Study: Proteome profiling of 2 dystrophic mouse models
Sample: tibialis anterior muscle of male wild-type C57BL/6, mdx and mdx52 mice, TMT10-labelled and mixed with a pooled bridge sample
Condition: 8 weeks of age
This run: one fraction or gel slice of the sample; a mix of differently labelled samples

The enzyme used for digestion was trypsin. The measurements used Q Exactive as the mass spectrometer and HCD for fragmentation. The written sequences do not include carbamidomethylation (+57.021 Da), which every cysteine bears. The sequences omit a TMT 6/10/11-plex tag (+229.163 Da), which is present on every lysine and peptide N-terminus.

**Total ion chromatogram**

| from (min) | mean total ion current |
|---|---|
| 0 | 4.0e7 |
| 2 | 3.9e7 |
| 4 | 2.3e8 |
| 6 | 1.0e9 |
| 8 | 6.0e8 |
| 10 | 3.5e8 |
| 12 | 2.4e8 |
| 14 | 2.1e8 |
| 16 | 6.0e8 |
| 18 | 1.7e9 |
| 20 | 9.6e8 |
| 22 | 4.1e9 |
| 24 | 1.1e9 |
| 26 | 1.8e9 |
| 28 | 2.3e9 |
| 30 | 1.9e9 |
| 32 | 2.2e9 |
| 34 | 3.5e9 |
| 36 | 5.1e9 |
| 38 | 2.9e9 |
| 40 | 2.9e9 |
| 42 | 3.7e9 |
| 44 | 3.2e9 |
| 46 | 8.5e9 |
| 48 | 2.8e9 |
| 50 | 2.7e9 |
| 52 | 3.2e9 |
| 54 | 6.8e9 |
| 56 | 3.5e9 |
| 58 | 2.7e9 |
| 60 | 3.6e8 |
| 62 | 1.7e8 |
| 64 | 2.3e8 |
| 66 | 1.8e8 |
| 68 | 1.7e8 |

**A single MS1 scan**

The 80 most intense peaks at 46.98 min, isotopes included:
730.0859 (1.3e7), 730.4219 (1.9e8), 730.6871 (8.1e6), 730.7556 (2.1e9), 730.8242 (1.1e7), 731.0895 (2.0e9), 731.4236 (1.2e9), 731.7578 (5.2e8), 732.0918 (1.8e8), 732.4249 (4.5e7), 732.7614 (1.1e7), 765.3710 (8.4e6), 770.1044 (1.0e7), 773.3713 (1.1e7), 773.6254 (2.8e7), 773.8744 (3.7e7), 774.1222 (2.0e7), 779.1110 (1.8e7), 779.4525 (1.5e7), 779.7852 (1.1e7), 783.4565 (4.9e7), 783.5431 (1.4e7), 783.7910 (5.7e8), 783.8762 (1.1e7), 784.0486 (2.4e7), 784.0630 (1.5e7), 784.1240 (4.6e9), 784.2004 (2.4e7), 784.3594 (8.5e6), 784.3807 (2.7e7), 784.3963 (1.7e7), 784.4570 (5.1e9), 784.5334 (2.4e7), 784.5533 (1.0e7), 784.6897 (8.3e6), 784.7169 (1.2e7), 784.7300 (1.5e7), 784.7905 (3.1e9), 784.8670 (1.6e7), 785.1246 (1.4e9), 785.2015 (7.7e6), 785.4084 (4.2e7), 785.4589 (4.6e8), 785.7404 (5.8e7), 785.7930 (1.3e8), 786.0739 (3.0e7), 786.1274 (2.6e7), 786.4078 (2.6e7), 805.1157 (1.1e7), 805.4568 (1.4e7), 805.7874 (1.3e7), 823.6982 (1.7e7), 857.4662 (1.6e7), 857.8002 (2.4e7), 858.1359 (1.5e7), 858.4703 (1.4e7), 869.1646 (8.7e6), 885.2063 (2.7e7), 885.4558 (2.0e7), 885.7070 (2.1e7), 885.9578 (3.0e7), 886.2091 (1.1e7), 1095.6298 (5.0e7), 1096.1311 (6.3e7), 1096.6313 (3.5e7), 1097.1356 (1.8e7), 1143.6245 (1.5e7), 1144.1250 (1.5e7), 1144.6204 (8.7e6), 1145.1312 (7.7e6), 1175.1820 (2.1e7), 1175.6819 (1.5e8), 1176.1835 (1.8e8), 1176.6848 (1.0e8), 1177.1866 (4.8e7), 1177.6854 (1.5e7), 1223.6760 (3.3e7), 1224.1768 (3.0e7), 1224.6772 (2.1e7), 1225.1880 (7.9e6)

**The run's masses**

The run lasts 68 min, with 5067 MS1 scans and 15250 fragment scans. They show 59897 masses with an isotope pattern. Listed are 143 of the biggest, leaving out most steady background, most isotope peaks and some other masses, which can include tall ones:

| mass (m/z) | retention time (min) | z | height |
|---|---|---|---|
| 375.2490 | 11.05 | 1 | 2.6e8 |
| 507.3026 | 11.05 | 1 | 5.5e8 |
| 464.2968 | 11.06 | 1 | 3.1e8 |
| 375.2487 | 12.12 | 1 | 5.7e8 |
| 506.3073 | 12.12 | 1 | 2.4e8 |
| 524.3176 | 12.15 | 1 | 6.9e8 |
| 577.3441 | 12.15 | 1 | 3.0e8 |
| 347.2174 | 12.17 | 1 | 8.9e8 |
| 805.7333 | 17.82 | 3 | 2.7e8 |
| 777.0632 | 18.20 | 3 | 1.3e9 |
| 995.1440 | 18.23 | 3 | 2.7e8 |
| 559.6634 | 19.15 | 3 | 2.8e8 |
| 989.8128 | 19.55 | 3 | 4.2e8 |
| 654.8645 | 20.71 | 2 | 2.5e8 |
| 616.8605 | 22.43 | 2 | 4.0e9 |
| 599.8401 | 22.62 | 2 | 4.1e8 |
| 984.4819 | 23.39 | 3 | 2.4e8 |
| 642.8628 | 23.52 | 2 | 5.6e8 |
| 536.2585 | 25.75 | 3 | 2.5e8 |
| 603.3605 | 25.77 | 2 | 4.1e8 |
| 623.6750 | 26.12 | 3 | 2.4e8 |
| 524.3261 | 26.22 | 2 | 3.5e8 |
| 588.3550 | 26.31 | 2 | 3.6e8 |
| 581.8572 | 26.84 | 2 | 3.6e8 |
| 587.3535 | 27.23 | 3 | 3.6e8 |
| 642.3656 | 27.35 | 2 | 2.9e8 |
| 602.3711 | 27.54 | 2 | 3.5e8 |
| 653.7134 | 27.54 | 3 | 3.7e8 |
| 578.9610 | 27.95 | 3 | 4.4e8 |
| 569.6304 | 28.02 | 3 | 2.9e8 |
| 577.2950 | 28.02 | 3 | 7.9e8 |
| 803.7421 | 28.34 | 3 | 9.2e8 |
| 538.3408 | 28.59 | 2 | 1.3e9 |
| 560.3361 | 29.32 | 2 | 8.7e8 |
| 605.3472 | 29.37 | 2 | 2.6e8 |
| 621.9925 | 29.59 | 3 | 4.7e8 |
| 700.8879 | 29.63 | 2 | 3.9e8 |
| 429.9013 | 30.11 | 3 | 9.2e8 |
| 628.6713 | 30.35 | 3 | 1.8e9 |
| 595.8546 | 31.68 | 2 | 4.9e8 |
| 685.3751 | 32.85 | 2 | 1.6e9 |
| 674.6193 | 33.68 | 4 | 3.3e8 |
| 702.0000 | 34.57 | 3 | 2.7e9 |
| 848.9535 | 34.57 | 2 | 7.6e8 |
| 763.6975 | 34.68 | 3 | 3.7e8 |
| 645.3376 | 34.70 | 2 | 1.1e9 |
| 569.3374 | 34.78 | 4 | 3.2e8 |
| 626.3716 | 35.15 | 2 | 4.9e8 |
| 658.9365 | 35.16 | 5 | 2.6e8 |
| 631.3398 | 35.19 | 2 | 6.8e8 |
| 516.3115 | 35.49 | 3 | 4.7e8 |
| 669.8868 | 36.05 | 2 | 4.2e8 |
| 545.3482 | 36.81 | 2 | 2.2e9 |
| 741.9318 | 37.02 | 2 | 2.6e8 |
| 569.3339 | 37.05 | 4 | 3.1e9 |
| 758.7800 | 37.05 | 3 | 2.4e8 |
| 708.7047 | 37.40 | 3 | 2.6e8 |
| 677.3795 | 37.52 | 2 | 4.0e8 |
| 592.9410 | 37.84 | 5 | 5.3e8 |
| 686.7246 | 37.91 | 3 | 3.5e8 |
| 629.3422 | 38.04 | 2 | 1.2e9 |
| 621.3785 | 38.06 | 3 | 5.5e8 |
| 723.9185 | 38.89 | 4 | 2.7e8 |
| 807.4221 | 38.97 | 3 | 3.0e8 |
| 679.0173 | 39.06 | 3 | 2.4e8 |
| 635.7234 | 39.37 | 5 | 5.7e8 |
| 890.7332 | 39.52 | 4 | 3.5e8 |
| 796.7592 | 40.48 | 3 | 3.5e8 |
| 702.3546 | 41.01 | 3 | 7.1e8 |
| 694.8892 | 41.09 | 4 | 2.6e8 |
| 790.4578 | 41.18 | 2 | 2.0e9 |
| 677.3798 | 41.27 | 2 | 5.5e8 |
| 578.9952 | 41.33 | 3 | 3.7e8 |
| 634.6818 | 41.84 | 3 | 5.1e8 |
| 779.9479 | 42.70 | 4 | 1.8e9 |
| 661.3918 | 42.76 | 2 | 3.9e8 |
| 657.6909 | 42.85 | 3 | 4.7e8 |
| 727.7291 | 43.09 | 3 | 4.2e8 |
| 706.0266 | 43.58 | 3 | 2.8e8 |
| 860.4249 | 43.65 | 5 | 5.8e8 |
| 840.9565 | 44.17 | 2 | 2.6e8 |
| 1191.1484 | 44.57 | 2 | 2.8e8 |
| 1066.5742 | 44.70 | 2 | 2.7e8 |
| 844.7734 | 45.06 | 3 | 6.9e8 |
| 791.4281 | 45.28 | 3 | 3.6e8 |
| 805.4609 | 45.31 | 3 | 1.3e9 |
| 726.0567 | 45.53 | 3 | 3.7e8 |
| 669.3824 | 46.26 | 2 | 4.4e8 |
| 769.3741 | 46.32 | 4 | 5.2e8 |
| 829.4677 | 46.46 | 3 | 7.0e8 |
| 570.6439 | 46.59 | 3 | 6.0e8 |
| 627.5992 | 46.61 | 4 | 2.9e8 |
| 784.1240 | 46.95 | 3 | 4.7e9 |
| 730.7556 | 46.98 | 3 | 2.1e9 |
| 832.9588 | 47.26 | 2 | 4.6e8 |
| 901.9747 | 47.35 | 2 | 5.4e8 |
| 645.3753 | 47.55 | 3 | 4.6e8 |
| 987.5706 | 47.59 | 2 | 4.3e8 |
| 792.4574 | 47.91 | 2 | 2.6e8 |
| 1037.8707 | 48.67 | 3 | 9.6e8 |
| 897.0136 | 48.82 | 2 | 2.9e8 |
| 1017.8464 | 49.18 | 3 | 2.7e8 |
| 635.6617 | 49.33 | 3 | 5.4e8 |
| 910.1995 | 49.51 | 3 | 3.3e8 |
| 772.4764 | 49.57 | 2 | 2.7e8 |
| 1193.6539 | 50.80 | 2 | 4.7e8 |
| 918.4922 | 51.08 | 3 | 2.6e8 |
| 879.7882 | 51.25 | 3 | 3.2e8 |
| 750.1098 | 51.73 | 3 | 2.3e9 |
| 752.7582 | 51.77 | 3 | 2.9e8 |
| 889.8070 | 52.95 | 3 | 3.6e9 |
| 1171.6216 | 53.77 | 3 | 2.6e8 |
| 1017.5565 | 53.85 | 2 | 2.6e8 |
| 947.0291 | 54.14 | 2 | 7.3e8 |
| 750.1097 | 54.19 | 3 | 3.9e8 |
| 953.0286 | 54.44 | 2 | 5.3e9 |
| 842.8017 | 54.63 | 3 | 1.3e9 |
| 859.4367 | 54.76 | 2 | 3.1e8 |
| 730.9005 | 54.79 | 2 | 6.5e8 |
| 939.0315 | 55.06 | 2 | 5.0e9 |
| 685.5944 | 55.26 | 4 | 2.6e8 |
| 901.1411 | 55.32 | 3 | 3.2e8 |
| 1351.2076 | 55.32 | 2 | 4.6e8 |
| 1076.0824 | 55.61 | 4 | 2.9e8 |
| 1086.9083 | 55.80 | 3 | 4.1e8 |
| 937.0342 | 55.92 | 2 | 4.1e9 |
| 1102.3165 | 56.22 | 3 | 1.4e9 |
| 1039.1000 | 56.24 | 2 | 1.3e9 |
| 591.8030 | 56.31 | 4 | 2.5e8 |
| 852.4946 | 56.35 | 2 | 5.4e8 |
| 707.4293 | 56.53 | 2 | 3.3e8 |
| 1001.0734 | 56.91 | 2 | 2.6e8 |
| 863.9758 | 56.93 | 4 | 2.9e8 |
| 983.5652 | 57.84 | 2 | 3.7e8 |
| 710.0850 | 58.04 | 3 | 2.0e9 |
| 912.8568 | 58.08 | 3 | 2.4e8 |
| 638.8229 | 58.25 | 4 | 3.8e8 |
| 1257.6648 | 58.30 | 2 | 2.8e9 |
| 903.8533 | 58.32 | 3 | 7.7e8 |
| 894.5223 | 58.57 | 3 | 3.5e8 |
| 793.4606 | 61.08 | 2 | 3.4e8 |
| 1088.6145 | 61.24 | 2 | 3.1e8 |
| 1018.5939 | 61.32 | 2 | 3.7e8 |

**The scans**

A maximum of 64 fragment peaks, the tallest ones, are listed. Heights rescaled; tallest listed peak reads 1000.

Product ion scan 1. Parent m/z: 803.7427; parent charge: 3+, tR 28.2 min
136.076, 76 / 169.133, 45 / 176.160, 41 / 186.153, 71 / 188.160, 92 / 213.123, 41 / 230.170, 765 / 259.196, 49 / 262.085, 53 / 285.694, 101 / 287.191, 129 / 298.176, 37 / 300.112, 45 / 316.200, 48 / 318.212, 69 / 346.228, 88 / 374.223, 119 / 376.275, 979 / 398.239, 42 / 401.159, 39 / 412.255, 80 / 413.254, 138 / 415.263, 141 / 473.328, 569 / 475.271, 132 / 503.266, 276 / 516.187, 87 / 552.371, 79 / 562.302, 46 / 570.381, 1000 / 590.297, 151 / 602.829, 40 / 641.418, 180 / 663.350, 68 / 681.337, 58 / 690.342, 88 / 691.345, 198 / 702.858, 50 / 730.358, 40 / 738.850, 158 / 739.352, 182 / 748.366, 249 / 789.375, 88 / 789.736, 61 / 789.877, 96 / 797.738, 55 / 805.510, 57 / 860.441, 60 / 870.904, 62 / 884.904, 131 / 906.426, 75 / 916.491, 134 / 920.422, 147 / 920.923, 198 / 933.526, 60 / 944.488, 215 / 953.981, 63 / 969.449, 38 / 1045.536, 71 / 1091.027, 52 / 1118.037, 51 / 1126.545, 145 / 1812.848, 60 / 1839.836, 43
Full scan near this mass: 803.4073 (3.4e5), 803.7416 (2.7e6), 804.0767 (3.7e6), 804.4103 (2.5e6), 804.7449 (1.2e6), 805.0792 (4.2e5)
Rank 1: GSESTGPVTCRDEYAPPK
Certainty: secure
Competing matches: -
From: Titin (Ttn, A2ASS6)
Marked peaks:
136.076, 76 [Y immonium] / 169.133, 45 [?] / 176.160, 41 [?] / 186.153, 71 [?] / 188.160, 92 [?] / 213.123, 41 [?] / 230.170, 765 [cleaved tag] / 259.196, 49 [a1] / 262.085, 53 [internal TC] / 285.694, 101 [y3++] / 287.191, 129 [b1] / 298.176, 37 [internal PVT] / 300.112, 45 [?] / 316.200, 48 [?] / 318.212, 69 [?] / 346.228, 88 [a2] / 374.223, 119 [b2] / 376.275, 979 [y1] / 398.239, 42 [?] / 401.159, 39 [?] / 412.255, 80 [?] / 413.254, 138 [?] / 415.263, 141 [?] / 473.328, 569 [y2] / 475.271, 132 [a3] / 503.266, 276 [b3] / 516.187, 87 [?] / 552.371, 79 [y3-H2O] / 562.302, 46 [a4] / 570.381, 1000 [y3] / 590.297, 151 [b4] / 602.829, 40 [y8++] / 641.418, 180 [y4] / 663.350, 68 [a5] / 681.337, 58 [b11++] / 690.342, 88 [?] / 691.345, 198 [b5] / 702.858, 50 [?] / 730.358, 40 [b6-H2O] / 738.850, 158 [b12++] / 739.352, 182 [b12++ isotope] / 748.366, 249 [b6] / 789.375, 88 [?] / 789.736, 61 [?] / 789.877, 96 [?] / 797.738, 55 [precursor-H2O+++] / 805.510, 57 [?] / 860.441, 60 [?] / 870.904, 62 [?] / 884.904, 131 [b14++] / 906.426, 75 [?] / 916.491, 134 [y6-NH3] / 920.422, 147 [b15++] / 920.923, 198 [b15++ isotope] / 933.526, 60 [y6] / 944.488, 215 [b8] / 953.981, 63 [y15++] / 969.449, 38 [?] / 1045.536, 71 [b9] / 1091.027, 52 [?] / 1118.037, 51 [?] / 1126.545, 145 [?] / 1812.848, 60 [?] / 1839.836, 43 [b15]

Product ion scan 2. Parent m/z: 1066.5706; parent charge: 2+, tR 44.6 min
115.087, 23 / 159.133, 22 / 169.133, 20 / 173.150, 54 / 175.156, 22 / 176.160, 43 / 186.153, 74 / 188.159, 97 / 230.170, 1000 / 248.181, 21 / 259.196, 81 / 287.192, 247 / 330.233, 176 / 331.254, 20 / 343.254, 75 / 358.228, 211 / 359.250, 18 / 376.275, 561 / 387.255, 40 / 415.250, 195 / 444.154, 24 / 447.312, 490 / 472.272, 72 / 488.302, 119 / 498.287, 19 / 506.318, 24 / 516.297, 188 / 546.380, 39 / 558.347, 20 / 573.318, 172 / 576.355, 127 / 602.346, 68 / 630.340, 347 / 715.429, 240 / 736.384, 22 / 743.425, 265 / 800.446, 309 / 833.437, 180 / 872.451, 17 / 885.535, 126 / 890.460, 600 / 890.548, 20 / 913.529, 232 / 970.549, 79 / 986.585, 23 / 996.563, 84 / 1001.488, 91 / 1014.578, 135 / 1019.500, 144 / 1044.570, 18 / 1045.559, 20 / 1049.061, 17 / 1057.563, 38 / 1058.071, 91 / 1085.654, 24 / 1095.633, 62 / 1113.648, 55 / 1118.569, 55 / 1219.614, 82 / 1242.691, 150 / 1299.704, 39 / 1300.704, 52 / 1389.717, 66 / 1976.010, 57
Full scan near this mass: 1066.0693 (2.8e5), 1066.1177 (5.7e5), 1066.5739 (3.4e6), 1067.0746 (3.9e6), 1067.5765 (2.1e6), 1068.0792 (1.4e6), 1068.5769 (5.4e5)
Rank 1: GAGTGGLGLTVEGPCEAK
Certainty: secure
Competing matches: -
From: Filamin-C (Flnc, Q8VHX6) (or a close relative)
Marked peaks:
115.087, 23 [?] / 159.133, 22 [?] / 169.133, 20 [?] / 173.150, 54 [?] / 175.156, 22 [?] / 176.160, 43 [?] / 186.153, 74 [?] / 188.159, 97 [?] / 230.170, 1000 [cleaved tag] / 248.181, 21 [?] / 259.196, 81 [a1] / 287.192, 247 [b1] / 330.233, 176 [a2] / 331.254, 20 [?] / 343.254, 75 [?] / 358.228, 211 [b2] / 359.250, 18 [y1-NH3] / 376.275, 561 [y1] / 387.255, 40 [a3] / 415.250, 195 [b3] / 444.154, 24 [internal EGPC] / 447.312, 490 [y2] / 472.272, 72 [?] / 488.302, 119 [a4] / 498.287, 19 [b4-H2O] / 506.318, 24 [?] / 516.297, 188 [b4] / 546.380, 39 [?] / 558.347, 20 [y3-H2O] / 573.318, 172 [b5] / 576.355, 127 [y3] / 602.346, 68 [a6] / 630.340, 347 [b6] / 715.429, 240 [a7] / 736.384, 22 [y4] / 743.425, 265 [b7] / 800.446, 309 [b8] / 833.437, 180 [y5] / 872.451, 17 [y6-H2O] / 885.535, 126 [a9] / 890.460, 600 [y6] / 890.548, 20 [?] / 913.529, 232 [b9] / 970.549, 79 [?] / 986.585, 23 [a10] / 996.563, 84 [b10-H2O] / 1001.488, 91 [y7-H2O] / 1014.578, 135 [b10] / 1019.500, 144 [y7] / 1044.570, 18 [?] / 1045.559, 20 [?] / 1049.061, 17 [?] / 1057.563, 38 [precursor-H2O++] / 1058.071, 91 [precursor-H2O++ isotope] / 1085.654, 24 [a11] / 1095.633, 62 [b11-H2O] / 1113.648, 55 [b11] / 1118.569, 55 [y8] / 1219.614, 82 [y9] / 1242.691, 150 [b12] / 1299.704, 39 [b13] / 1300.704, 52 [b13 isotope] / 1389.717, 66 [y11] / 1976.010, 57 [?]

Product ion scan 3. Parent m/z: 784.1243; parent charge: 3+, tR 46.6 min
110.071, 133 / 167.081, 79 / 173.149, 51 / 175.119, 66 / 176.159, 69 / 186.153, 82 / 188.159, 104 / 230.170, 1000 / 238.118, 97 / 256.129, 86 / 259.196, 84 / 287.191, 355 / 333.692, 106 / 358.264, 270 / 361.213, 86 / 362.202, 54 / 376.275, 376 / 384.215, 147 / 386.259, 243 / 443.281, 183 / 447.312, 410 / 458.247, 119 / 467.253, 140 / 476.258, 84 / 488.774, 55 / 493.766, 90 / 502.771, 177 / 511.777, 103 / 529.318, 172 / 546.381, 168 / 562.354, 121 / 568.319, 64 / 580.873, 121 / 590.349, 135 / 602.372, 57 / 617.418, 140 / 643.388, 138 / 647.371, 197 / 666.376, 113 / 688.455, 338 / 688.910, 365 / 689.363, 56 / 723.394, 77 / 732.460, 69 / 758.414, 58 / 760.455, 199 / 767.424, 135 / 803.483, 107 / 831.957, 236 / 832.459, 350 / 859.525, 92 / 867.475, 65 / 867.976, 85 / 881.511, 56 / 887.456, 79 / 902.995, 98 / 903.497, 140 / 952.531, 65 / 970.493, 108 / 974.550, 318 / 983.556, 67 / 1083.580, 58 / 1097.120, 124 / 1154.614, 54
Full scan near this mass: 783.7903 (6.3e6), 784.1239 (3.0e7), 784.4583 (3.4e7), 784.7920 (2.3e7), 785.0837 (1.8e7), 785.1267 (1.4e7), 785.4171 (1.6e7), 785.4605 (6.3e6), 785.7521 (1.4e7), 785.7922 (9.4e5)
Rank 1: GVGFGLVDSEKDAAVAK
Certainty: secure
Competing matches: -
From: Calsequestrin-1 (Casq1, O09165)
Marked peaks:
110.071, 133 [?] / 167.081, 79 [?] / 173.149, 51 [?] / 175.119, 66 [?] / 176.159, 69 [?] / 186.153, 82 [?] / 188.159, 104 [?] / 230.170, 1000 [cleaved tag] / 238.118, 97 [?] / 256.129, 86 [?] / 259.196, 84 [a1] / 287.191, 355 [b1] / 333.692, 106 [?] / 358.264, 270 [a2] / 361.213, 86 [?] / 362.202, 54 [?] / 376.275, 376 [y1] / 384.215, 147 [?] / 386.259, 243 [b2] / 443.281, 183 [b3] / 447.312, 410 [y2] / 458.247, 119 [?] / 467.253, 140 [?] / 476.258, 84 [?] / 488.774, 55 [?] / 493.766, 90 [?] / 502.771, 177 [?] / 511.777, 103 [?] / 529.318, 172 [?] / 546.381, 168 [y3] / 562.354, 121 [a4] / 568.319, 64 [?] / 580.873, 121 [y7++] / 590.349, 135 [b4] / 602.372, 57 [?] / 617.418, 140 [y4] / 643.388, 138 [?] / 647.371, 197 [b5] / 666.376, 113 [?] / 688.455, 338 [y5] / 688.910, 365 [y9++] / 689.363, 56 [internal DSEK] / 723.394, 77 [?] / 732.460, 69 [a6] / 758.414, 58 [?] / 760.455, 199 [b6] / 767.424, 135 [?] / 803.483, 107 [y6] / 831.957, 236 [b12++] / 832.459, 350 [b12++ isotope] / 859.525, 92 [b7] / 867.475, 65 [b13++] / 867.976, 85 [b13++ isotope] / 881.511, 56 [?] / 887.456, 79 [?] / 902.995, 98 [b14++] / 903.497, 140 [b14++ isotope] / 952.531, 65 [b15++] / 970.493, 108 [?] / 974.550, 318 [b8] / 983.556, 67 [?] / 1083.580, 58 [?] / 1097.120, 124 [?] / 1154.614, 54 [?]

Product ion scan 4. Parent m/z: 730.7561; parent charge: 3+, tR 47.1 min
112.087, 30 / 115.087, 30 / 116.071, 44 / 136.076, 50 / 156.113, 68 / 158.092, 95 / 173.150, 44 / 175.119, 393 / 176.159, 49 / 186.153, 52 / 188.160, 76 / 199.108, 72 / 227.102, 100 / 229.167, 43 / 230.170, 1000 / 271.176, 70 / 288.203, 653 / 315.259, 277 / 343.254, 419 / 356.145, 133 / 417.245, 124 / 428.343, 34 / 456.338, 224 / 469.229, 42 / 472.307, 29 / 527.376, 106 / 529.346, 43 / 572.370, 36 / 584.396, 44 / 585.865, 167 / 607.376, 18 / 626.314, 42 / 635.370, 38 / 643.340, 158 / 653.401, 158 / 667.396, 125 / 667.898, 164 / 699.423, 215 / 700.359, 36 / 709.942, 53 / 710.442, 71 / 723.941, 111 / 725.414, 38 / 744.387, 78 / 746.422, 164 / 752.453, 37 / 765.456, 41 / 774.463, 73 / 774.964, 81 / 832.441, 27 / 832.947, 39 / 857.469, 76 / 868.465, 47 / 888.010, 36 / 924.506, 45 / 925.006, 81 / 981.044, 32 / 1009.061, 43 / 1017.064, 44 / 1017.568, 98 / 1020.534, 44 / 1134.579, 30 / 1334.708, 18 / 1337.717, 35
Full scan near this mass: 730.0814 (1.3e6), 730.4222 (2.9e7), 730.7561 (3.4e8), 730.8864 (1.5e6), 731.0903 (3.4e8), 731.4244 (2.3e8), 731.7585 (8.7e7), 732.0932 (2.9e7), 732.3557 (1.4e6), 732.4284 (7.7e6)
Rank 1: ILAGDKNYITPEELR
Certainty: secure
Competing matches: -
From: Alpha-actinin-3 (Actn3, O88990)
Marked peaks:
112.087, 30 [R-NH3 immonium] / 115.087, 30 [?] / 116.071, 44 [?] / 136.076, 50 [Y immonium] / 156.113, 68 [?] / 158.092, 95 [y1-NH3] / 173.150, 44 [?] / 175.119, 393 [y1] / 176.159, 49 [?] / 186.153, 52 [?] / 188.160, 76 [?] / 199.108, 72 [internal TP] / 227.102, 100 [internal PE] / 229.167, 43 [?] / 230.170, 1000 [cleaved tag] / 271.176, 70 [y2-NH3] / 288.203, 653 [y2] / 315.259, 277 [a1] / 343.254, 419 [b1] / 356.145, 133 [internal PEE] / 417.245, 124 [y3] / 428.343, 34 [a2] / 456.338, 224 [b2] / 469.229, 42 [internal PEEL] / 472.307, 29 [internal KN] / 527.376, 106 [b3] / 529.346, 43 [?] / 572.370, 36 [?] / 584.396, 44 [b4] / 585.865, 167 [b7++] / 607.376, 18 [?] / 626.314, 42 [y5-NH3] / 635.370, 38 [internal KNY] / 643.340, 158 [y5] / 653.401, 158 [?] / 667.396, 125 [b8++] / 667.898, 164 [b8++ isotope] / 699.423, 215 [b5] / 700.359, 36 [?] / 709.942, 53 [?] / 710.442, 71 [?] / 723.941, 111 [b9++] / 725.414, 38 [?] / 744.387, 78 [y6] / 746.422, 164 [y10++] / 752.453, 37 [?] / 765.456, 41 [b10-H2O++] / 774.463, 73 [b10++] / 774.964, 81 [b10++ isotope] / 832.441, 27 [y12++] / 832.947, 39 [y12++ isotope] / 857.469, 76 [y7] / 868.465, 47 [?] / 888.010, 36 [?] / 924.506, 45 [y14++] / 925.006, 81 [y14++ isotope] / 981.044, 32 [?] / 1009.061, 43 [?] / 1017.064, 44 [?] / 1017.568, 98 [?] / 1020.534, 44 [y8] / 1134.579, 30 [y9] / 1334.708, 18 [?] / 1337.717, 35 [?]

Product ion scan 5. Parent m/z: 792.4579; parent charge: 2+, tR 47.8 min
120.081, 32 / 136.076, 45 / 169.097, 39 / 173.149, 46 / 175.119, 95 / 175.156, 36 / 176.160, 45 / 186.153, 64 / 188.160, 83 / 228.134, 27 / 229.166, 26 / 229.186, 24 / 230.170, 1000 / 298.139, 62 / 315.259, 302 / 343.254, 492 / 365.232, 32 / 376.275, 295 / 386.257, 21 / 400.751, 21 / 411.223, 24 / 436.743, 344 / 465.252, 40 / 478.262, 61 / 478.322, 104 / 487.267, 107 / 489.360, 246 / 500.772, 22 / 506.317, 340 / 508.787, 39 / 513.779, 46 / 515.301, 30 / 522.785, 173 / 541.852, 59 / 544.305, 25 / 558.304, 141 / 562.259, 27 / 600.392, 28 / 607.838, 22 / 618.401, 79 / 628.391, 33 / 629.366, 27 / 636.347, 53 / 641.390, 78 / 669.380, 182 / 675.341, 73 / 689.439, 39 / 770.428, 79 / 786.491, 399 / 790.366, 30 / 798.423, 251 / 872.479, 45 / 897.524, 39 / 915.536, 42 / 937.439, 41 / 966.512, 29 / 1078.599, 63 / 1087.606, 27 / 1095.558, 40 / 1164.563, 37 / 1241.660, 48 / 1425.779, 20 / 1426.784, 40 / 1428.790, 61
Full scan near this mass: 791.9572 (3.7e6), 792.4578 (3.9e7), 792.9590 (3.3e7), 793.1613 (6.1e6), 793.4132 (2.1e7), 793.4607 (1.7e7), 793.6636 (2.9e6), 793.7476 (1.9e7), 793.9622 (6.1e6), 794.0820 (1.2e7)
Rank 1: LYYEPAELK
Certainty: secure
Competing matches: -
From: Phosphorylase b kinase regulatory subunit alpha, skeletal muscle isoform (Phka1, P18826)
Marked peaks:
120.081, 32 [?] / 136.076, 45 [Y immonium] / 169.097, 39 [internal PA] / 173.149, 46 [?] / 175.119, 95 [?] / 175.156, 36 [?] / 176.160, 45 [?] / 186.153, 64 [?] / 188.160, 83 [?] / 228.134, 27 [?] / 229.166, 26 [?] / 229.186, 24 [?] / 230.170, 1000 [cleaved tag] / 298.139, 62 [internal EPA] / 315.259, 302 [a1] / 343.254, 492 [b1] / 365.232, 32 [?] / 376.275, 295 [y1] / 386.257, 21 [?] / 400.751, 21 [?] / 411.223, 24 [internal PAEL] / 436.743, 344 [?] / 465.252, 40 [?] / 478.262, 61 [?] / 478.322, 104 [a2] / 487.267, 107 [?] / 489.360, 246 [y2] / 500.772, 22 [?] / 506.317, 340 [b2] / 508.787, 39 [?] / 513.779, 46 [?] / 515.301, 30 [?] / 522.785, 173 [?] / 541.852, 59 [?] / 544.305, 25 [?] / 558.304, 141 [?] / 562.259, 27 [?] / 600.392, 28 [y3-H2O] / 607.838, 22 [?] / 618.401, 79 [y3] / 628.391, 33 [?] / 629.366, 27 [?] / 636.347, 53 [?] / 641.390, 78 [a3] / 669.380, 182 [b3] / 675.341, 73 [?] / 689.439, 39 [y4] / 770.428, 79 [a4] / 786.491, 399 [y5] / 790.366, 30 [?] / 798.423, 251 [b4] / 872.479, 45 [?] / 897.524, 39 [y6-H2O] / 915.536, 42 [y6] / 937.439, 41 [?] / 966.512, 29 [b6] / 1078.599, 63 [y7] / 1087.606, 27 [?] / 1095.558, 40 [b7] / 1164.563, 37 [?] / 1241.660, 48 [y8] / 1425.779, 20 [?] / 1426.784, 40 [?] / 1428.790, 61 [?]

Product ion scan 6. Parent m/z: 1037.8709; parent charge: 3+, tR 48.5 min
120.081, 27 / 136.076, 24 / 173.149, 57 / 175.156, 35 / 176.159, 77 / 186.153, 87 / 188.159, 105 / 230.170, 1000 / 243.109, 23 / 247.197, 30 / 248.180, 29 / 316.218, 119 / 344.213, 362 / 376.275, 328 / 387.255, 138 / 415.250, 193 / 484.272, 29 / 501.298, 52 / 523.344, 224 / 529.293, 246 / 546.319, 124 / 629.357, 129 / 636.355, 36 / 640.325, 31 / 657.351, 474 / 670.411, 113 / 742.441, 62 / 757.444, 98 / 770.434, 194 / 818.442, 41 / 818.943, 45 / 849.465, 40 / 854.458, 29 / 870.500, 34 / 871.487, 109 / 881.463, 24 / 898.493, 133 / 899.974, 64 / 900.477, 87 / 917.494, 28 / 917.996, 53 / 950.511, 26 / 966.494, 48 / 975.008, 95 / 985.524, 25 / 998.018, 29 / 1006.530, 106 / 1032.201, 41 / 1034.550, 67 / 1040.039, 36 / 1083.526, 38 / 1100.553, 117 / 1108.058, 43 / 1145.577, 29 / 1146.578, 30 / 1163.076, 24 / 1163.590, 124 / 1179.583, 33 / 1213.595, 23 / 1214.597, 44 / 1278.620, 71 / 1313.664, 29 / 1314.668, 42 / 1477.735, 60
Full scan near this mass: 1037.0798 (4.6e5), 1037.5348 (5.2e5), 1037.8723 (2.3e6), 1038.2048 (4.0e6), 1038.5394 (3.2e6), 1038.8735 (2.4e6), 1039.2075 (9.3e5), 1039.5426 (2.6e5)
Rank 1: NANQIQSDNVYKDEYNSFFK
Certainty: secure
Competing matches: -
From: Nebulin (Neb, A0A571BF58)
Marked peaks:
120.081, 27 [F immonium] / 136.076, 24 [Y immonium] / 173.149, 57 [?] / 175.156, 35 [?] / 176.159, 77 [?] / 186.153, 87 [?] / 188.159, 105 [?] / 230.170, 1000 [cleaved tag] / 243.109, 23 [internal NQ] / 247.197, 30 [?] / 248.180, 29 [?] / 316.218, 119 [a1] / 344.213, 362 [b1] / 376.275, 328 [y1] / 387.255, 138 [a2] / 415.250, 193 [b2] / 484.272, 29 [?] / 501.298, 52 [a3] / 523.344, 224 [y2] / 529.293, 246 [b3] / 546.319, 124 [?] / 629.357, 129 [a4] / 636.355, 36 [internal YKD] / 640.325, 31 [b4-NH3] / 657.351, 474 [b4] / 670.411, 113 [y3] / 742.441, 62 [a5] / 757.444, 98 [y4] / 770.434, 194 [b5] / 818.442, 41 [y9++] / 818.943, 45 [y9++ isotope] / 849.465, 40 [?] / 854.458, 29 [y5-NH3] / 870.500, 34 [a6] / 871.487, 109 [y5] / 881.463, 24 [b6-NH3] / 898.493, 133 [b6] / 899.974, 64 [y10++] / 900.477, 87 [y10++ isotope] / 917.494, 28 [b12++] / 917.996, 53 [b12++ isotope] / 950.511, 26 [?] / 966.494, 48 [b13-NH3++] / 975.008, 95 [b13++] / 985.524, 25 [b7] / 998.018, 29 [y12-NH3++] / 1006.530, 106 [y12++] / 1032.201, 41 [precursor-NH3+++] / 1034.550, 67 [y6] / 1040.039, 36 [?] / 1083.526, 38 [b8-NH3] / 1100.553, 117 [b8] / 1108.058, 43 [?] / 1145.577, 29 [y7-H2O] / 1146.578, 30 [y7-H2O isotope] / 1163.076, 24 [y15-NH3++] / 1163.590, 124 [y7] / 1179.583, 33 [?] / 1213.595, 23 [?] / 1214.597, 44 [b9] / 1278.620, 71 [y8] / 1313.664, 29 [b10] / 1314.668, 42 [b10 isotope] / 1477.735, 60 [?]

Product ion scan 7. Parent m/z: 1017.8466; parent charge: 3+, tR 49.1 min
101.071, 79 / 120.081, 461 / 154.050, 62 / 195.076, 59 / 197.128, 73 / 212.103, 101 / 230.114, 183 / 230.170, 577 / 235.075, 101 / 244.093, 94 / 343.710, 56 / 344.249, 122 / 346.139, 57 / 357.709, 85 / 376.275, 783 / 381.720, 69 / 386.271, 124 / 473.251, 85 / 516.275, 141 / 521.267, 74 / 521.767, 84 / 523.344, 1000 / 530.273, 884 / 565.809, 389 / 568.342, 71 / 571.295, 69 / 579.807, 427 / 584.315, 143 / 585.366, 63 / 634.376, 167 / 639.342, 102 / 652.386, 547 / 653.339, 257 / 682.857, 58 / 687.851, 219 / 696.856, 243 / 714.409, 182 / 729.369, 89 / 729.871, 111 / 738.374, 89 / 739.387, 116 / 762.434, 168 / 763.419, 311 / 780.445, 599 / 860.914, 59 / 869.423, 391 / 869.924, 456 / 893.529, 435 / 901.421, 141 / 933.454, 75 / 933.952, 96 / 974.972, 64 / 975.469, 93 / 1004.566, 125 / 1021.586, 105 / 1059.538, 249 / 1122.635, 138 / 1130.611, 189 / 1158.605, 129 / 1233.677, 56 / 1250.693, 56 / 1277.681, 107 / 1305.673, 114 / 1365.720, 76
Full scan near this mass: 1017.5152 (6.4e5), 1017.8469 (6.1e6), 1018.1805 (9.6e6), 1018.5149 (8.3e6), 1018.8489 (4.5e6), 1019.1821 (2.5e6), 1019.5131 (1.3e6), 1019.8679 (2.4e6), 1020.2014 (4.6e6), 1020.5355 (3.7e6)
Rank 1: RAGAEGSSNVFSM[Oxidation]FDQTQIQEFK
Certainty: secure
Competing matches: -
From: Myosin regulatory light chain 11 (Myl11, P97457)
Marked peaks:
101.071, 79 [Q immonium] / 120.081, 461 [F immonium] / 154.050, 62 [?] / 195.076, 59 [?] / 197.128, 73 [?] / 212.103, 101 [internal QT-H2O] / 230.114, 183 [internal QT] / 230.170, 577 [cleaved tag] / 235.075, 101 [internal SM[Oxidation]] / 244.093, 94 [internal DQ] / 343.710, 56 [?] / 344.249, 122 [?] / 346.139, 57 [?] / 357.709, 85 [b5++] / 376.275, 783 [y1] / 381.720, 69 [y4-H2O++] / 386.271, 124 [b1] / 473.251, 85 [b8++] / 516.275, 141 [?] / 521.267, 74 [b9-H2O++] / 521.767, 84 [b9-H2O++ isotope] / 523.344, 1000 [y2] / 530.273, 884 [b9++] / 565.809, 389 [?] / 568.342, 71 [b4-NH3] / 571.295, 69 [b10-NH3++] / 579.807, 427 [b10++] / 584.315, 143 [?] / 585.366, 63 [b4] / 634.376, 167 [y3-H2O] / 639.342, 102 [?] / 652.386, 547 [y3] / 653.339, 257 [b11++] / 682.857, 58 [?] / 687.851, 219 [b12-H2O++] / 696.856, 243 [b12++] / 714.409, 182 [b5] / 729.369, 89 [?] / 729.871, 111 [?] / 738.374, 89 [?] / 739.387, 116 [?] / 762.434, 168 [y4-H2O] / 763.419, 311 [y4-NH3] / 780.445, 599 [y4] / 860.914, 59 [?] / 869.423, 391 [?] / 869.924, 456 [?] / 893.529, 435 [y5] / 901.421, 141 [b15++] / 933.454, 75 [?] / 933.952, 96 [?] / 974.972, 64 [?] / 975.469, 93 [?] / 1004.566, 125 [y6-NH3] / 1021.586, 105 [y6] / 1059.538, 249 [b9] / 1122.635, 138 [y7] / 1130.611, 189 [a10] / 1158.605, 129 [b10] / 1233.677, 56 [y8-NH3] / 1250.693, 56 [y8] / 1277.681, 107 [a11] / 1305.673, 114 [b11] / 1365.720, 76 [y9]

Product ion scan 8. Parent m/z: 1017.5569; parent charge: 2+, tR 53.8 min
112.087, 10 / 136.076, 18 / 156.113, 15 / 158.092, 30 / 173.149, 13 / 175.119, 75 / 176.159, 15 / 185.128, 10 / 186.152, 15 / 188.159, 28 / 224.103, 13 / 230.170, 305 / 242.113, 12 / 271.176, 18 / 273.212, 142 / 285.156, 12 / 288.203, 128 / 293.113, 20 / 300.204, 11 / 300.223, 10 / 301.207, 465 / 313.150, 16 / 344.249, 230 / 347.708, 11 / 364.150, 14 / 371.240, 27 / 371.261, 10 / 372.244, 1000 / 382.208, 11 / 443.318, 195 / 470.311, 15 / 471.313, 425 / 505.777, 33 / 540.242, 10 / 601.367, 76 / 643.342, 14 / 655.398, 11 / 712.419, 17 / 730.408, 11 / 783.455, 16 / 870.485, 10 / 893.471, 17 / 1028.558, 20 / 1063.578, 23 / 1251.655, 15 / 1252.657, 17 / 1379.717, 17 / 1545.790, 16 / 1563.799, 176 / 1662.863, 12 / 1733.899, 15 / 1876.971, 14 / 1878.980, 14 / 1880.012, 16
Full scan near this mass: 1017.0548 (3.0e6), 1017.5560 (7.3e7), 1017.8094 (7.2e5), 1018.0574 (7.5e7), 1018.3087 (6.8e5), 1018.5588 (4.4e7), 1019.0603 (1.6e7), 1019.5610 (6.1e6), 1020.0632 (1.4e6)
Rank 1: AAVPSGASTGIYEALELR
Certainty: secure
Competing matches: -
From: Beta-enolase (Eno3, P21550) (or a close relative)
Marked peaks:
112.087, 10 [R-NH3 immonium] / 136.076, 18 [Y immonium] / 156.113, 15 [?] / 158.092, 30 [y1-NH3] / 173.149, 13 [?] / 175.119, 75 [y1] / 176.159, 15 [?] / 185.128, 10 [internal AL] / 186.152, 15 [?] / 188.159, 28 [?] / 224.103, 13 [internal PSG-H2O] / 230.170, 305 [cleaved tag] / 242.113, 12 [internal PSG] / 271.176, 18 [y2-NH3] / 273.212, 142 [a1] / 285.156, 12 [?] / 288.203, 128 [y2] / 293.113, 20 [internal YE] / 300.204, 11 [?] / 300.223, 10 [?] / 301.207, 465 [b1] / 313.150, 16 [internal PSGA] / 344.249, 230 [a2] / 347.708, 11 [?] / 364.150, 14 [internal YEA] / 371.240, 27 [?] / 371.261, 10 [?] / 372.244, 1000 [b2] / 382.208, 11 [?] / 443.318, 195 [a3] / 470.311, 15 [?] / 471.313, 425 [b3] / 505.777, 33 [?] / 540.242, 10 [?] / 601.367, 76 [y5] / 643.342, 14 [?] / 655.398, 11 [b5] / 712.419, 17 [b6] / 730.408, 11 [y6] / 783.455, 16 [b7] / 870.485, 10 [b8] / 893.471, 17 [y7] / 1028.558, 20 [b10] / 1063.578, 23 [y9] / 1251.655, 15 [y11] / 1252.657, 17 [y11 isotope] / 1379.717, 17 [y13] / 1545.790, 16 [y15-H2O] / 1563.799, 176 [y15] / 1662.863, 12 [y16] / 1733.899, 15 [y17] / 1876.971, 14 [?] / 1878.980, 14 [?] / 1880.012, 16 [?]

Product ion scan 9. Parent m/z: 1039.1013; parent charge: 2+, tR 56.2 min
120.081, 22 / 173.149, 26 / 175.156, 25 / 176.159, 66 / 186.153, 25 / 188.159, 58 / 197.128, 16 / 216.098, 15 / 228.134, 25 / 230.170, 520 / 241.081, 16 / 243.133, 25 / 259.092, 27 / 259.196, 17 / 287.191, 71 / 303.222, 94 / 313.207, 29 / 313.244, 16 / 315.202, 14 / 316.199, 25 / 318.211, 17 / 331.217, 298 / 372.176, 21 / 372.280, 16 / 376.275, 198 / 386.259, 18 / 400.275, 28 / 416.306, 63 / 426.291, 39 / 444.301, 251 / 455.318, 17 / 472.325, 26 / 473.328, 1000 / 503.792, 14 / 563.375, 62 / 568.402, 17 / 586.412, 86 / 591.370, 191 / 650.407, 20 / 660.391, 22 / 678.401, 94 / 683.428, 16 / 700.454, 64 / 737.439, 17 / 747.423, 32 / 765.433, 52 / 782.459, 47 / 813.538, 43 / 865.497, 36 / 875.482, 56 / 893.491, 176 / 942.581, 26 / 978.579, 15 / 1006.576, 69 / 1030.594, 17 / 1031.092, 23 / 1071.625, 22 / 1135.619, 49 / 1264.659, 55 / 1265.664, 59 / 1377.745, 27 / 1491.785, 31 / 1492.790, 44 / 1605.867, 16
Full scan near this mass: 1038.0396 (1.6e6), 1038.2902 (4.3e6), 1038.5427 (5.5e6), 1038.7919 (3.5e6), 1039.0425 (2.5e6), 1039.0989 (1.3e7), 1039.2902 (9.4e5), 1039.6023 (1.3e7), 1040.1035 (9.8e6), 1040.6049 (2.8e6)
Rank 1: TLFSSQIEELNLPK
Certainty: secure
Competing matches: -
From: Serine (or cysteine) peptidase inhibitor, clade A, member 3K (Serpina3k, A0A0R4J0I1)
Marked peaks:
120.081, 22 [F immonium] / 173.149, 26 [?] / 175.156, 25 [?] / 176.159, 66 [?] / 186.153, 25 [?] / 188.159, 58 [?] / 197.128, 16 [?] / 216.098, 15 [internal SQ] / 228.134, 25 [internal LN] / 230.170, 520 [cleaved tag] / 241.081, 16 [internal EE-H2O] / 243.133, 25 [internal IE] / 259.092, 27 [internal EE] / 259.196, 17 [?] / 287.191, 71 [?] / 303.222, 94 [a1] / 313.207, 29 [?] / 313.244, 16 [?] / 315.202, 14 [?] / 316.199, 25 [?] / 318.211, 17 [?] / 331.217, 298 [b1] / 372.176, 21 [internal IEE] / 372.280, 16 [?] / 376.275, 198 [y1] / 386.259, 18 [?] / 400.275, 28 [?] / 416.306, 63 [a2] / 426.291, 39 [b2-H2O] / 444.301, 251 [b2] / 455.318, 17 [y2-H2O] / 472.325, 26 [?] / 473.328, 1000 [y2] / 503.792, 14 [?] / 563.375, 62 [a3] / 568.402, 17 [y3-H2O] / 586.412, 86 [y3] / 591.370, 191 [b3] / 650.407, 20 [a4] / 660.391, 22 [b4-H2O] / 678.401, 94 [b4] / 683.428, 16 [y4-NH3] / 700.454, 64 [y4] / 737.439, 17 [a5] / 747.423, 32 [b5-H2O] / 765.433, 52 [b5] / 782.459, 47 [?] / 813.538, 43 [y5] / 865.497, 36 [a6] / 875.482, 56 [b6-H2O] / 893.491, 176 [b6] / 942.581, 26 [y6] / 978.579, 15 [a7] / 1006.576, 69 [b7] / 1030.594, 17 [precursor-NH3++] / 1031.092, 23 [precursor-NH3++ isotope] / 1071.625, 22 [y7] / 1135.619, 49 [b8] / 1264.659, 55 [b9] / 1265.664, 59 [b9 isotope] / 1377.745, 27 [b10] / 1491.785, 31 [b11] / 1492.790, 44 [b11 isotope] / 1605.867, 16 [?]

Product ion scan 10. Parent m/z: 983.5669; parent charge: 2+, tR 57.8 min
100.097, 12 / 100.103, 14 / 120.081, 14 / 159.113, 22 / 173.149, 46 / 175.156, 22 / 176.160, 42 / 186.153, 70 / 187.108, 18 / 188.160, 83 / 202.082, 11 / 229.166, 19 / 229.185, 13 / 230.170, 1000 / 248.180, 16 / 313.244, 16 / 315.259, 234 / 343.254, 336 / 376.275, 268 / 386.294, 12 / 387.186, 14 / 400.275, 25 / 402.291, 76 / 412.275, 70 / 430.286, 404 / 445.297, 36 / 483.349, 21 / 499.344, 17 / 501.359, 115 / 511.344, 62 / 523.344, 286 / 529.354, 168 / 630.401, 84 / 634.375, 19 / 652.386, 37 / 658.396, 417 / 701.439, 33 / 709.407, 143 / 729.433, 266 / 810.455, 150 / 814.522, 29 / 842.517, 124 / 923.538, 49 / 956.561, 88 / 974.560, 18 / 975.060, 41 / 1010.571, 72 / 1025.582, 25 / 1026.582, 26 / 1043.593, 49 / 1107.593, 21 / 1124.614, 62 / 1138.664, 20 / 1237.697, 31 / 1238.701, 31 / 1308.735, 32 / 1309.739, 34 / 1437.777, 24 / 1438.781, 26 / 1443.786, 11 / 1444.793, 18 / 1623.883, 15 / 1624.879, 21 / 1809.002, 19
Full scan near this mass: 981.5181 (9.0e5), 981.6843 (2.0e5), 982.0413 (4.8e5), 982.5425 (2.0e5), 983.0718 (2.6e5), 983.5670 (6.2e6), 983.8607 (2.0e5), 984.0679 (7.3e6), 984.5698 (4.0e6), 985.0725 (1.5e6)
Rank 1: LSVEALNSLTGEFK
Certainty: secure
Competing matches: -
From: Creatine kinase M-type (Ckm, P07310)
Marked peaks:
100.097, 12 [?] / 100.103, 14 [?] / 120.081, 14 [F immonium] / 159.113, 22 [internal SV-CO] / 173.149, 46 [?] / 175.156, 22 [?] / 176.160, 42 [?] / 186.153, 70 [?] / 187.108, 18 [internal SV] / 188.160, 83 [?] / 202.082, 11 [internal NS] / 229.166, 19 [?] / 229.185, 13 [?] / 230.170, 1000 [cleaved tag] / 248.180, 16 [?] / 313.244, 16 [?] / 315.259, 234 [a1] / 343.254, 336 [b1] / 376.275, 268 [y1] / 386.294, 12 [?] / 387.186, 14 [internal SVEA] / 400.275, 25 [?] / 402.291, 76 [a2] / 412.275, 70 [b2-H2O] / 430.286, 404 [b2] / 445.297, 36 [?] / 483.349, 21 [?] / 499.344, 17 [?] / 501.359, 115 [a3] / 511.344, 62 [b3-H2O] / 523.344, 286 [y2] / 529.354, 168 [b3] / 630.401, 84 [a4] / 634.375, 19 [y3-H2O] / 652.386, 37 [y3] / 658.396, 417 [b4] / 701.439, 33 [a5] / 709.407, 143 [y4] / 729.433, 266 [b5] / 810.455, 150 [y5] / 814.522, 29 [a6] / 842.517, 124 [b6] / 923.538, 49 [y6] / 956.561, 88 [b7] / 974.560, 18 [precursor-H2O++] / 975.060, 41 [precursor-NH3++] / 1010.571, 72 [y7] / 1025.582, 25 [b8-H2O] / 1026.582, 26 [b8-H2O isotope] / 1043.593, 49 [b8] / 1107.593, 21 [y8-NH3] / 1124.614, 62 [y8] / 1138.664, 20 [b9-H2O] / 1237.697, 31 [y9] / 1238.701, 31 [y9 isotope] / 1308.735, 32 [y10] / 1309.739, 34 [y10 isotope] / 1437.777, 24 [y11] / 1438.781, 26 [y11 isotope] / 1443.786, 11 [b12] / 1444.793, 18 [b12 isotope] / 1623.883, 15 [y13] / 1624.879, 21 [y13 isotope] / 1809.002, 19 [?]

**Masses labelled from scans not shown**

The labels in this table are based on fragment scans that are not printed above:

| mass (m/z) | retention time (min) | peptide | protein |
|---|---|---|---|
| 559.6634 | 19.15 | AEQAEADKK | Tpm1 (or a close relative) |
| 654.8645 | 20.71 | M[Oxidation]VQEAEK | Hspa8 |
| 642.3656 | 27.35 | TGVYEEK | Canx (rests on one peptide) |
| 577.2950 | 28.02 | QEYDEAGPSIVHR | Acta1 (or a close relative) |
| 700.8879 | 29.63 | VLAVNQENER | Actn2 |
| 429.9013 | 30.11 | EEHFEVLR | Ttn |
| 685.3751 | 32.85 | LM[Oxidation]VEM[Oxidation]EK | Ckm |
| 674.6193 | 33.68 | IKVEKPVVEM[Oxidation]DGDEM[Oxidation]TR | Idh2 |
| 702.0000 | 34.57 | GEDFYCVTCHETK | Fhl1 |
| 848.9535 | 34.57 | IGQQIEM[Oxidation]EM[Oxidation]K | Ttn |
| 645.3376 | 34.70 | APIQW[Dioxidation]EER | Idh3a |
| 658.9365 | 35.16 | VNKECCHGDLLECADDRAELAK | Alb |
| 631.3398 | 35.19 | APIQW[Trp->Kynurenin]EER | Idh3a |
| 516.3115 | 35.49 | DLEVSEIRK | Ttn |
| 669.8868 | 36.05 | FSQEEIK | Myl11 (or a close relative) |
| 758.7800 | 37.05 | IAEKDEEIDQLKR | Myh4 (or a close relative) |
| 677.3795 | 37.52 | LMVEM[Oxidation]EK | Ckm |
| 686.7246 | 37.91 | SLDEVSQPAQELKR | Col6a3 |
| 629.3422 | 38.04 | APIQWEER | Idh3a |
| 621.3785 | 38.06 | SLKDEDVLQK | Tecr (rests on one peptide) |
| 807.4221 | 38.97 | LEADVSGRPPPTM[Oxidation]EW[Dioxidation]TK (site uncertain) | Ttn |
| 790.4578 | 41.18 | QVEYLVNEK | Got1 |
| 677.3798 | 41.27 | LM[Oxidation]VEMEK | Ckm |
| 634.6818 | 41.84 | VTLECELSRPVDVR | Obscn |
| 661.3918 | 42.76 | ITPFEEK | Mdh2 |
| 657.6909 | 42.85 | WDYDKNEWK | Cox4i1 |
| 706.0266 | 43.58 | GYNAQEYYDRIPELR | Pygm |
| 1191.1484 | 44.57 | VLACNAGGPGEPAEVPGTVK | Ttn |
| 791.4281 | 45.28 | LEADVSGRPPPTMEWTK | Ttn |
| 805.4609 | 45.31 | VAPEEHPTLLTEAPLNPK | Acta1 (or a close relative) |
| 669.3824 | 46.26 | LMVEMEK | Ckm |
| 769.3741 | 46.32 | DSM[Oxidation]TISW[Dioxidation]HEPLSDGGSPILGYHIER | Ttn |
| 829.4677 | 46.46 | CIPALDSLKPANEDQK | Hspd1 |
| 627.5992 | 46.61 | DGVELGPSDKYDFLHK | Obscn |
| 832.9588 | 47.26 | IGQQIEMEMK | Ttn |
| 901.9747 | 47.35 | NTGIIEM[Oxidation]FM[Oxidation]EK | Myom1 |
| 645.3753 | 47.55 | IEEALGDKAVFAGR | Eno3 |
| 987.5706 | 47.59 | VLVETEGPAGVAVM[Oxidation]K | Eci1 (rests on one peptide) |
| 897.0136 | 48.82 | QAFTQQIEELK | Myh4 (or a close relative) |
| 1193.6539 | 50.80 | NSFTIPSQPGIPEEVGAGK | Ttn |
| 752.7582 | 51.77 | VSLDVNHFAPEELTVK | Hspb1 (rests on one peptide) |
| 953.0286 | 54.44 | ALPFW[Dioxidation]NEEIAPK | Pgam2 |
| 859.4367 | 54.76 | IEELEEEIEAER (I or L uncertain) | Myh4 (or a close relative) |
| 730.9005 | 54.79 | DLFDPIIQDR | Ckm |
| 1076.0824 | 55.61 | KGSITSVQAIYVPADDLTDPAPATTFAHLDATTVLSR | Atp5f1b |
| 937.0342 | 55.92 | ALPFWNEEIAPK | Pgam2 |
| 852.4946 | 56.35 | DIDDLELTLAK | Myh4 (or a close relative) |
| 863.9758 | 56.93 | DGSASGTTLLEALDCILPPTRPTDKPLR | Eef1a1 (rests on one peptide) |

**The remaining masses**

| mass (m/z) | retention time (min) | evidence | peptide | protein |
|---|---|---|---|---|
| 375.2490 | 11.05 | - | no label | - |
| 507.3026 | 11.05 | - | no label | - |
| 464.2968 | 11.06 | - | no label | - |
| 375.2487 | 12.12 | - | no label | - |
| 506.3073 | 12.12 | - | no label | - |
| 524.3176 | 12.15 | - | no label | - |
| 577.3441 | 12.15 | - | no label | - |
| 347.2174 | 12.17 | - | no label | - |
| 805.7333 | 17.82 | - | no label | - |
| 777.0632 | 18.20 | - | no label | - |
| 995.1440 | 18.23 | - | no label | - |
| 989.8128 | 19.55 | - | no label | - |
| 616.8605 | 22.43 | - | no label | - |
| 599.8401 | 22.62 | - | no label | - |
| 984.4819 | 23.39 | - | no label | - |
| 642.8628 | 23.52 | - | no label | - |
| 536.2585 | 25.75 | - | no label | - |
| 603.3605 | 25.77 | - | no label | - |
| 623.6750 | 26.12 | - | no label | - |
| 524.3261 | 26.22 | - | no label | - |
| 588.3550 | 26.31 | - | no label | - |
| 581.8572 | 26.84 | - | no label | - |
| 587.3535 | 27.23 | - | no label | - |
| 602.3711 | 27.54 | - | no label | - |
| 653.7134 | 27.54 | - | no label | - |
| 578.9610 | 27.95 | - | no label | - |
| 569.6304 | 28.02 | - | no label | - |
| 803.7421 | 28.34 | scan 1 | GSESTGPVTCRDEYAPPK | Ttn |
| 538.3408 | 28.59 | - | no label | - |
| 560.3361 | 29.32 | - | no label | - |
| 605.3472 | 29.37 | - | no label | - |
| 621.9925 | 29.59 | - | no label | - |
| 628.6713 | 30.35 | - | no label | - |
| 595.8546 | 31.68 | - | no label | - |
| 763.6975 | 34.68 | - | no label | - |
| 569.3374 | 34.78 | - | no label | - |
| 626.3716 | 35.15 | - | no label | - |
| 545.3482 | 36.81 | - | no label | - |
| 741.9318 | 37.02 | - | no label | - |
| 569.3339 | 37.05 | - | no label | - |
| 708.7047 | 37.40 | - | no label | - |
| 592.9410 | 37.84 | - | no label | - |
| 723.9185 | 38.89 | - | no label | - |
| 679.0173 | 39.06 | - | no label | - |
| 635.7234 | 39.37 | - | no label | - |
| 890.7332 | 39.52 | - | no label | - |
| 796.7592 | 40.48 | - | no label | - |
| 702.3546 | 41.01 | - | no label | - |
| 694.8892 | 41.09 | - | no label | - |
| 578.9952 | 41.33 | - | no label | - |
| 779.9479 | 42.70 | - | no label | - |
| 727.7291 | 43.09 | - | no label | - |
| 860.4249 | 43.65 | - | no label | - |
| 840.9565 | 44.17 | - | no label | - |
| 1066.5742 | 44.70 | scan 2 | GAGTGGLGLTVEGPCEAK | Flnc (or a close relative) |
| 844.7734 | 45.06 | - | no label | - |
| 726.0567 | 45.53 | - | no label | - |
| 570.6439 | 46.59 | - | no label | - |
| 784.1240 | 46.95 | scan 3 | GVGFGLVDSEKDAAVAK | Casq1 |
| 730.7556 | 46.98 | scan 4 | ILAGDKNYITPEELR | Actn3 |
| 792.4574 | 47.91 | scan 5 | LYYEPAELK | Phka1 |
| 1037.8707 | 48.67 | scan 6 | NANQIQSDNVYKDEYNSFFK | Neb |
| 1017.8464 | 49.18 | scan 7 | RAGAEGSSNVFSM[Oxidation]FDQTQIQEFK | Myl11 |
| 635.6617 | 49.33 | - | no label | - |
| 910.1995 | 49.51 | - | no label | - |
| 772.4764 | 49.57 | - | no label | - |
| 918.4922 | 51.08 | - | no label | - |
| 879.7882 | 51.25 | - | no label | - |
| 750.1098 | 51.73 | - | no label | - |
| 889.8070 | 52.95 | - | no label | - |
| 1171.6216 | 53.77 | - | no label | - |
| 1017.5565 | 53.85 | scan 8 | AAVPSGASTGIYEALELR | Eno3 (or a close relative) |
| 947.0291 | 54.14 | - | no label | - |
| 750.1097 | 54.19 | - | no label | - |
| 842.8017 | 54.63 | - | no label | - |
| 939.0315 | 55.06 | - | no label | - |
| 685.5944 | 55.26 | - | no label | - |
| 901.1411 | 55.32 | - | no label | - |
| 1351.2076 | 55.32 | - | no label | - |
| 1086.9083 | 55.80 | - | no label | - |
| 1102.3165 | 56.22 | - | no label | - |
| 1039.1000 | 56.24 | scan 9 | TLFSSQIEELNLPK | Serpina3k |
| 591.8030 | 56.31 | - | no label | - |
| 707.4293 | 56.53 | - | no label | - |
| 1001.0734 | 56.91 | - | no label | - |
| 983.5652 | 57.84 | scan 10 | LSVEALNSLTGEFK | Ckm |
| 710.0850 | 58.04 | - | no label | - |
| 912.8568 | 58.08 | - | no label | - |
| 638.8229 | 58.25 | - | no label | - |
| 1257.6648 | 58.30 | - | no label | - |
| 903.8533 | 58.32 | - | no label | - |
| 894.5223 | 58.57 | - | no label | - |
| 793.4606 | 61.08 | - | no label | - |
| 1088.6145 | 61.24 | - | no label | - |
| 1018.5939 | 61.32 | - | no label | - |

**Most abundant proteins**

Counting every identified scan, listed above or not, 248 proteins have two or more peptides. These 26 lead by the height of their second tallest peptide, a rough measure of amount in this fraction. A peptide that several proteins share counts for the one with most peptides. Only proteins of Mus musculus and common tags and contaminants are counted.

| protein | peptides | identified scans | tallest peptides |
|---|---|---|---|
| Titin (Ttn, A2ASS6) | 240 | 316 | 9.2e8 9.2e8 7.6e8 |
| Actin, alpha skeletal muscle (Acta1, P68134) | 14 | 21 | 1.3e9 7.9e8 1.2e8 |
| Creatine kinase M-type (Ckm, P07310) | 14 | 27 | 1.6e9 6.5e8 3.7e8 |
| Myosin-4 (Myh4, Q5SX39) | 103 | 178 | 2.3e9 5.4e8 3.1e8 |
| Obscurin (Obscn, A2AAJ9) | 11 | 17 | 5.1e8 2.9e8 8.8e7 |
| Myosin regulatory light chain 11 (Myl11, P97457) | 14 | 31 | 4.2e8 2.7e8 1.0e8 |
| Filamin-C (Flnc, Q8VHX6) | 10 | 18 | 7.5e8 2.7e8 2.5e8 |
| Albumin (Alb, P07724) | 12 | 16 | 2.9e9 2.6e8 3.8e7 |
| Beta-enolase (Eno3, P21550) | 10 | 16 | 4.6e8 2.6e8 2.1e8 |
| Tropomyosin alpha-1 chain (Tpm1, P58771) | 24 | 38 | 2.8e8 2.3e8 2.3e8 |
| Alpha-actinin-2 (Actn2, Q9JI91) | 17 | 23 | 3.9e8 2.3e8 2.4e7 |
| Myosin light chain 1/3, skeletal muscle isoform (Myl1, P05977) | 11 | 21 | 8.8e8 2.3e8 1.3e8 |
| Phosphoglycerate mutase 2 (Pgam2, O70250) | 5 | 21 | 5.3e9 1.8e8 8.2e7 |
| Plectin (Plec, Q9QXS1) | 22 | 29 | 2.0e8 1.5e8 6.7e7 |
| Alpha-actinin-3 (Actn3, O88990) | 25 | 44 | 2.1e9 1.3e8 6.0e7 |
| Glycogen phosphorylase, muscle form (Pygm, Q9WUB3) | 23 | 35 | 2.8e8 1.3e8 4.9e7 |
| Sarcoplasmic/endoplasmic reticulum calcium ATPase 1 (Atp2a1, Q8R429) | 26 | 38 | 1.4e8 1.2e8 6.4e7 |
| Nebulin (Neb, A0A571BF58) | 53 | 78 | 9.6e8 9.4e7 4.5e7 |
| Myosin-1 (Myh1, Q5SX40) | 31 | 54 | 1.3e8 8.6e7 6.5e7 |
| Acyl carrier protein, mitochondrial (Ndufab1, Q9CR21) | 3 | 6 | 8.6e7 8.4e7 3.0e6 |
| Phosphoglucomutase-1 (Pgm1, Q9D0F9) | 6 | 7 | 1.1e8 8.0e7 4.2e6 |
| Leucine-rich PPR motif-containing protein, mitochondrial (Lrpprc, Q6PB66) | 6 | 7 | 2.0e8 8.0e7 4.2e7 |
| Heat shock 70 kDa protein 4 (Hspa4, Q61316) | 5 | 6 | 1.4e8 7.9e7 6.6e7 |
| Isoform 3 of Titin (Ttn, A2ASS6-3) | 3 | 3 | 1.0e8 7.7e7 3.6e7 |
| Fructose-bisphosphate aldolase A (Aldoa, P05064) | 9 | 11 | 1.8e8 7.3e7 5.3e7 |
| Adenylate kinase isoenzyme 1 (Ak1, Q9R0Y5) | 5 | 9 | 1.6e8 6.9e7 6.1e6 |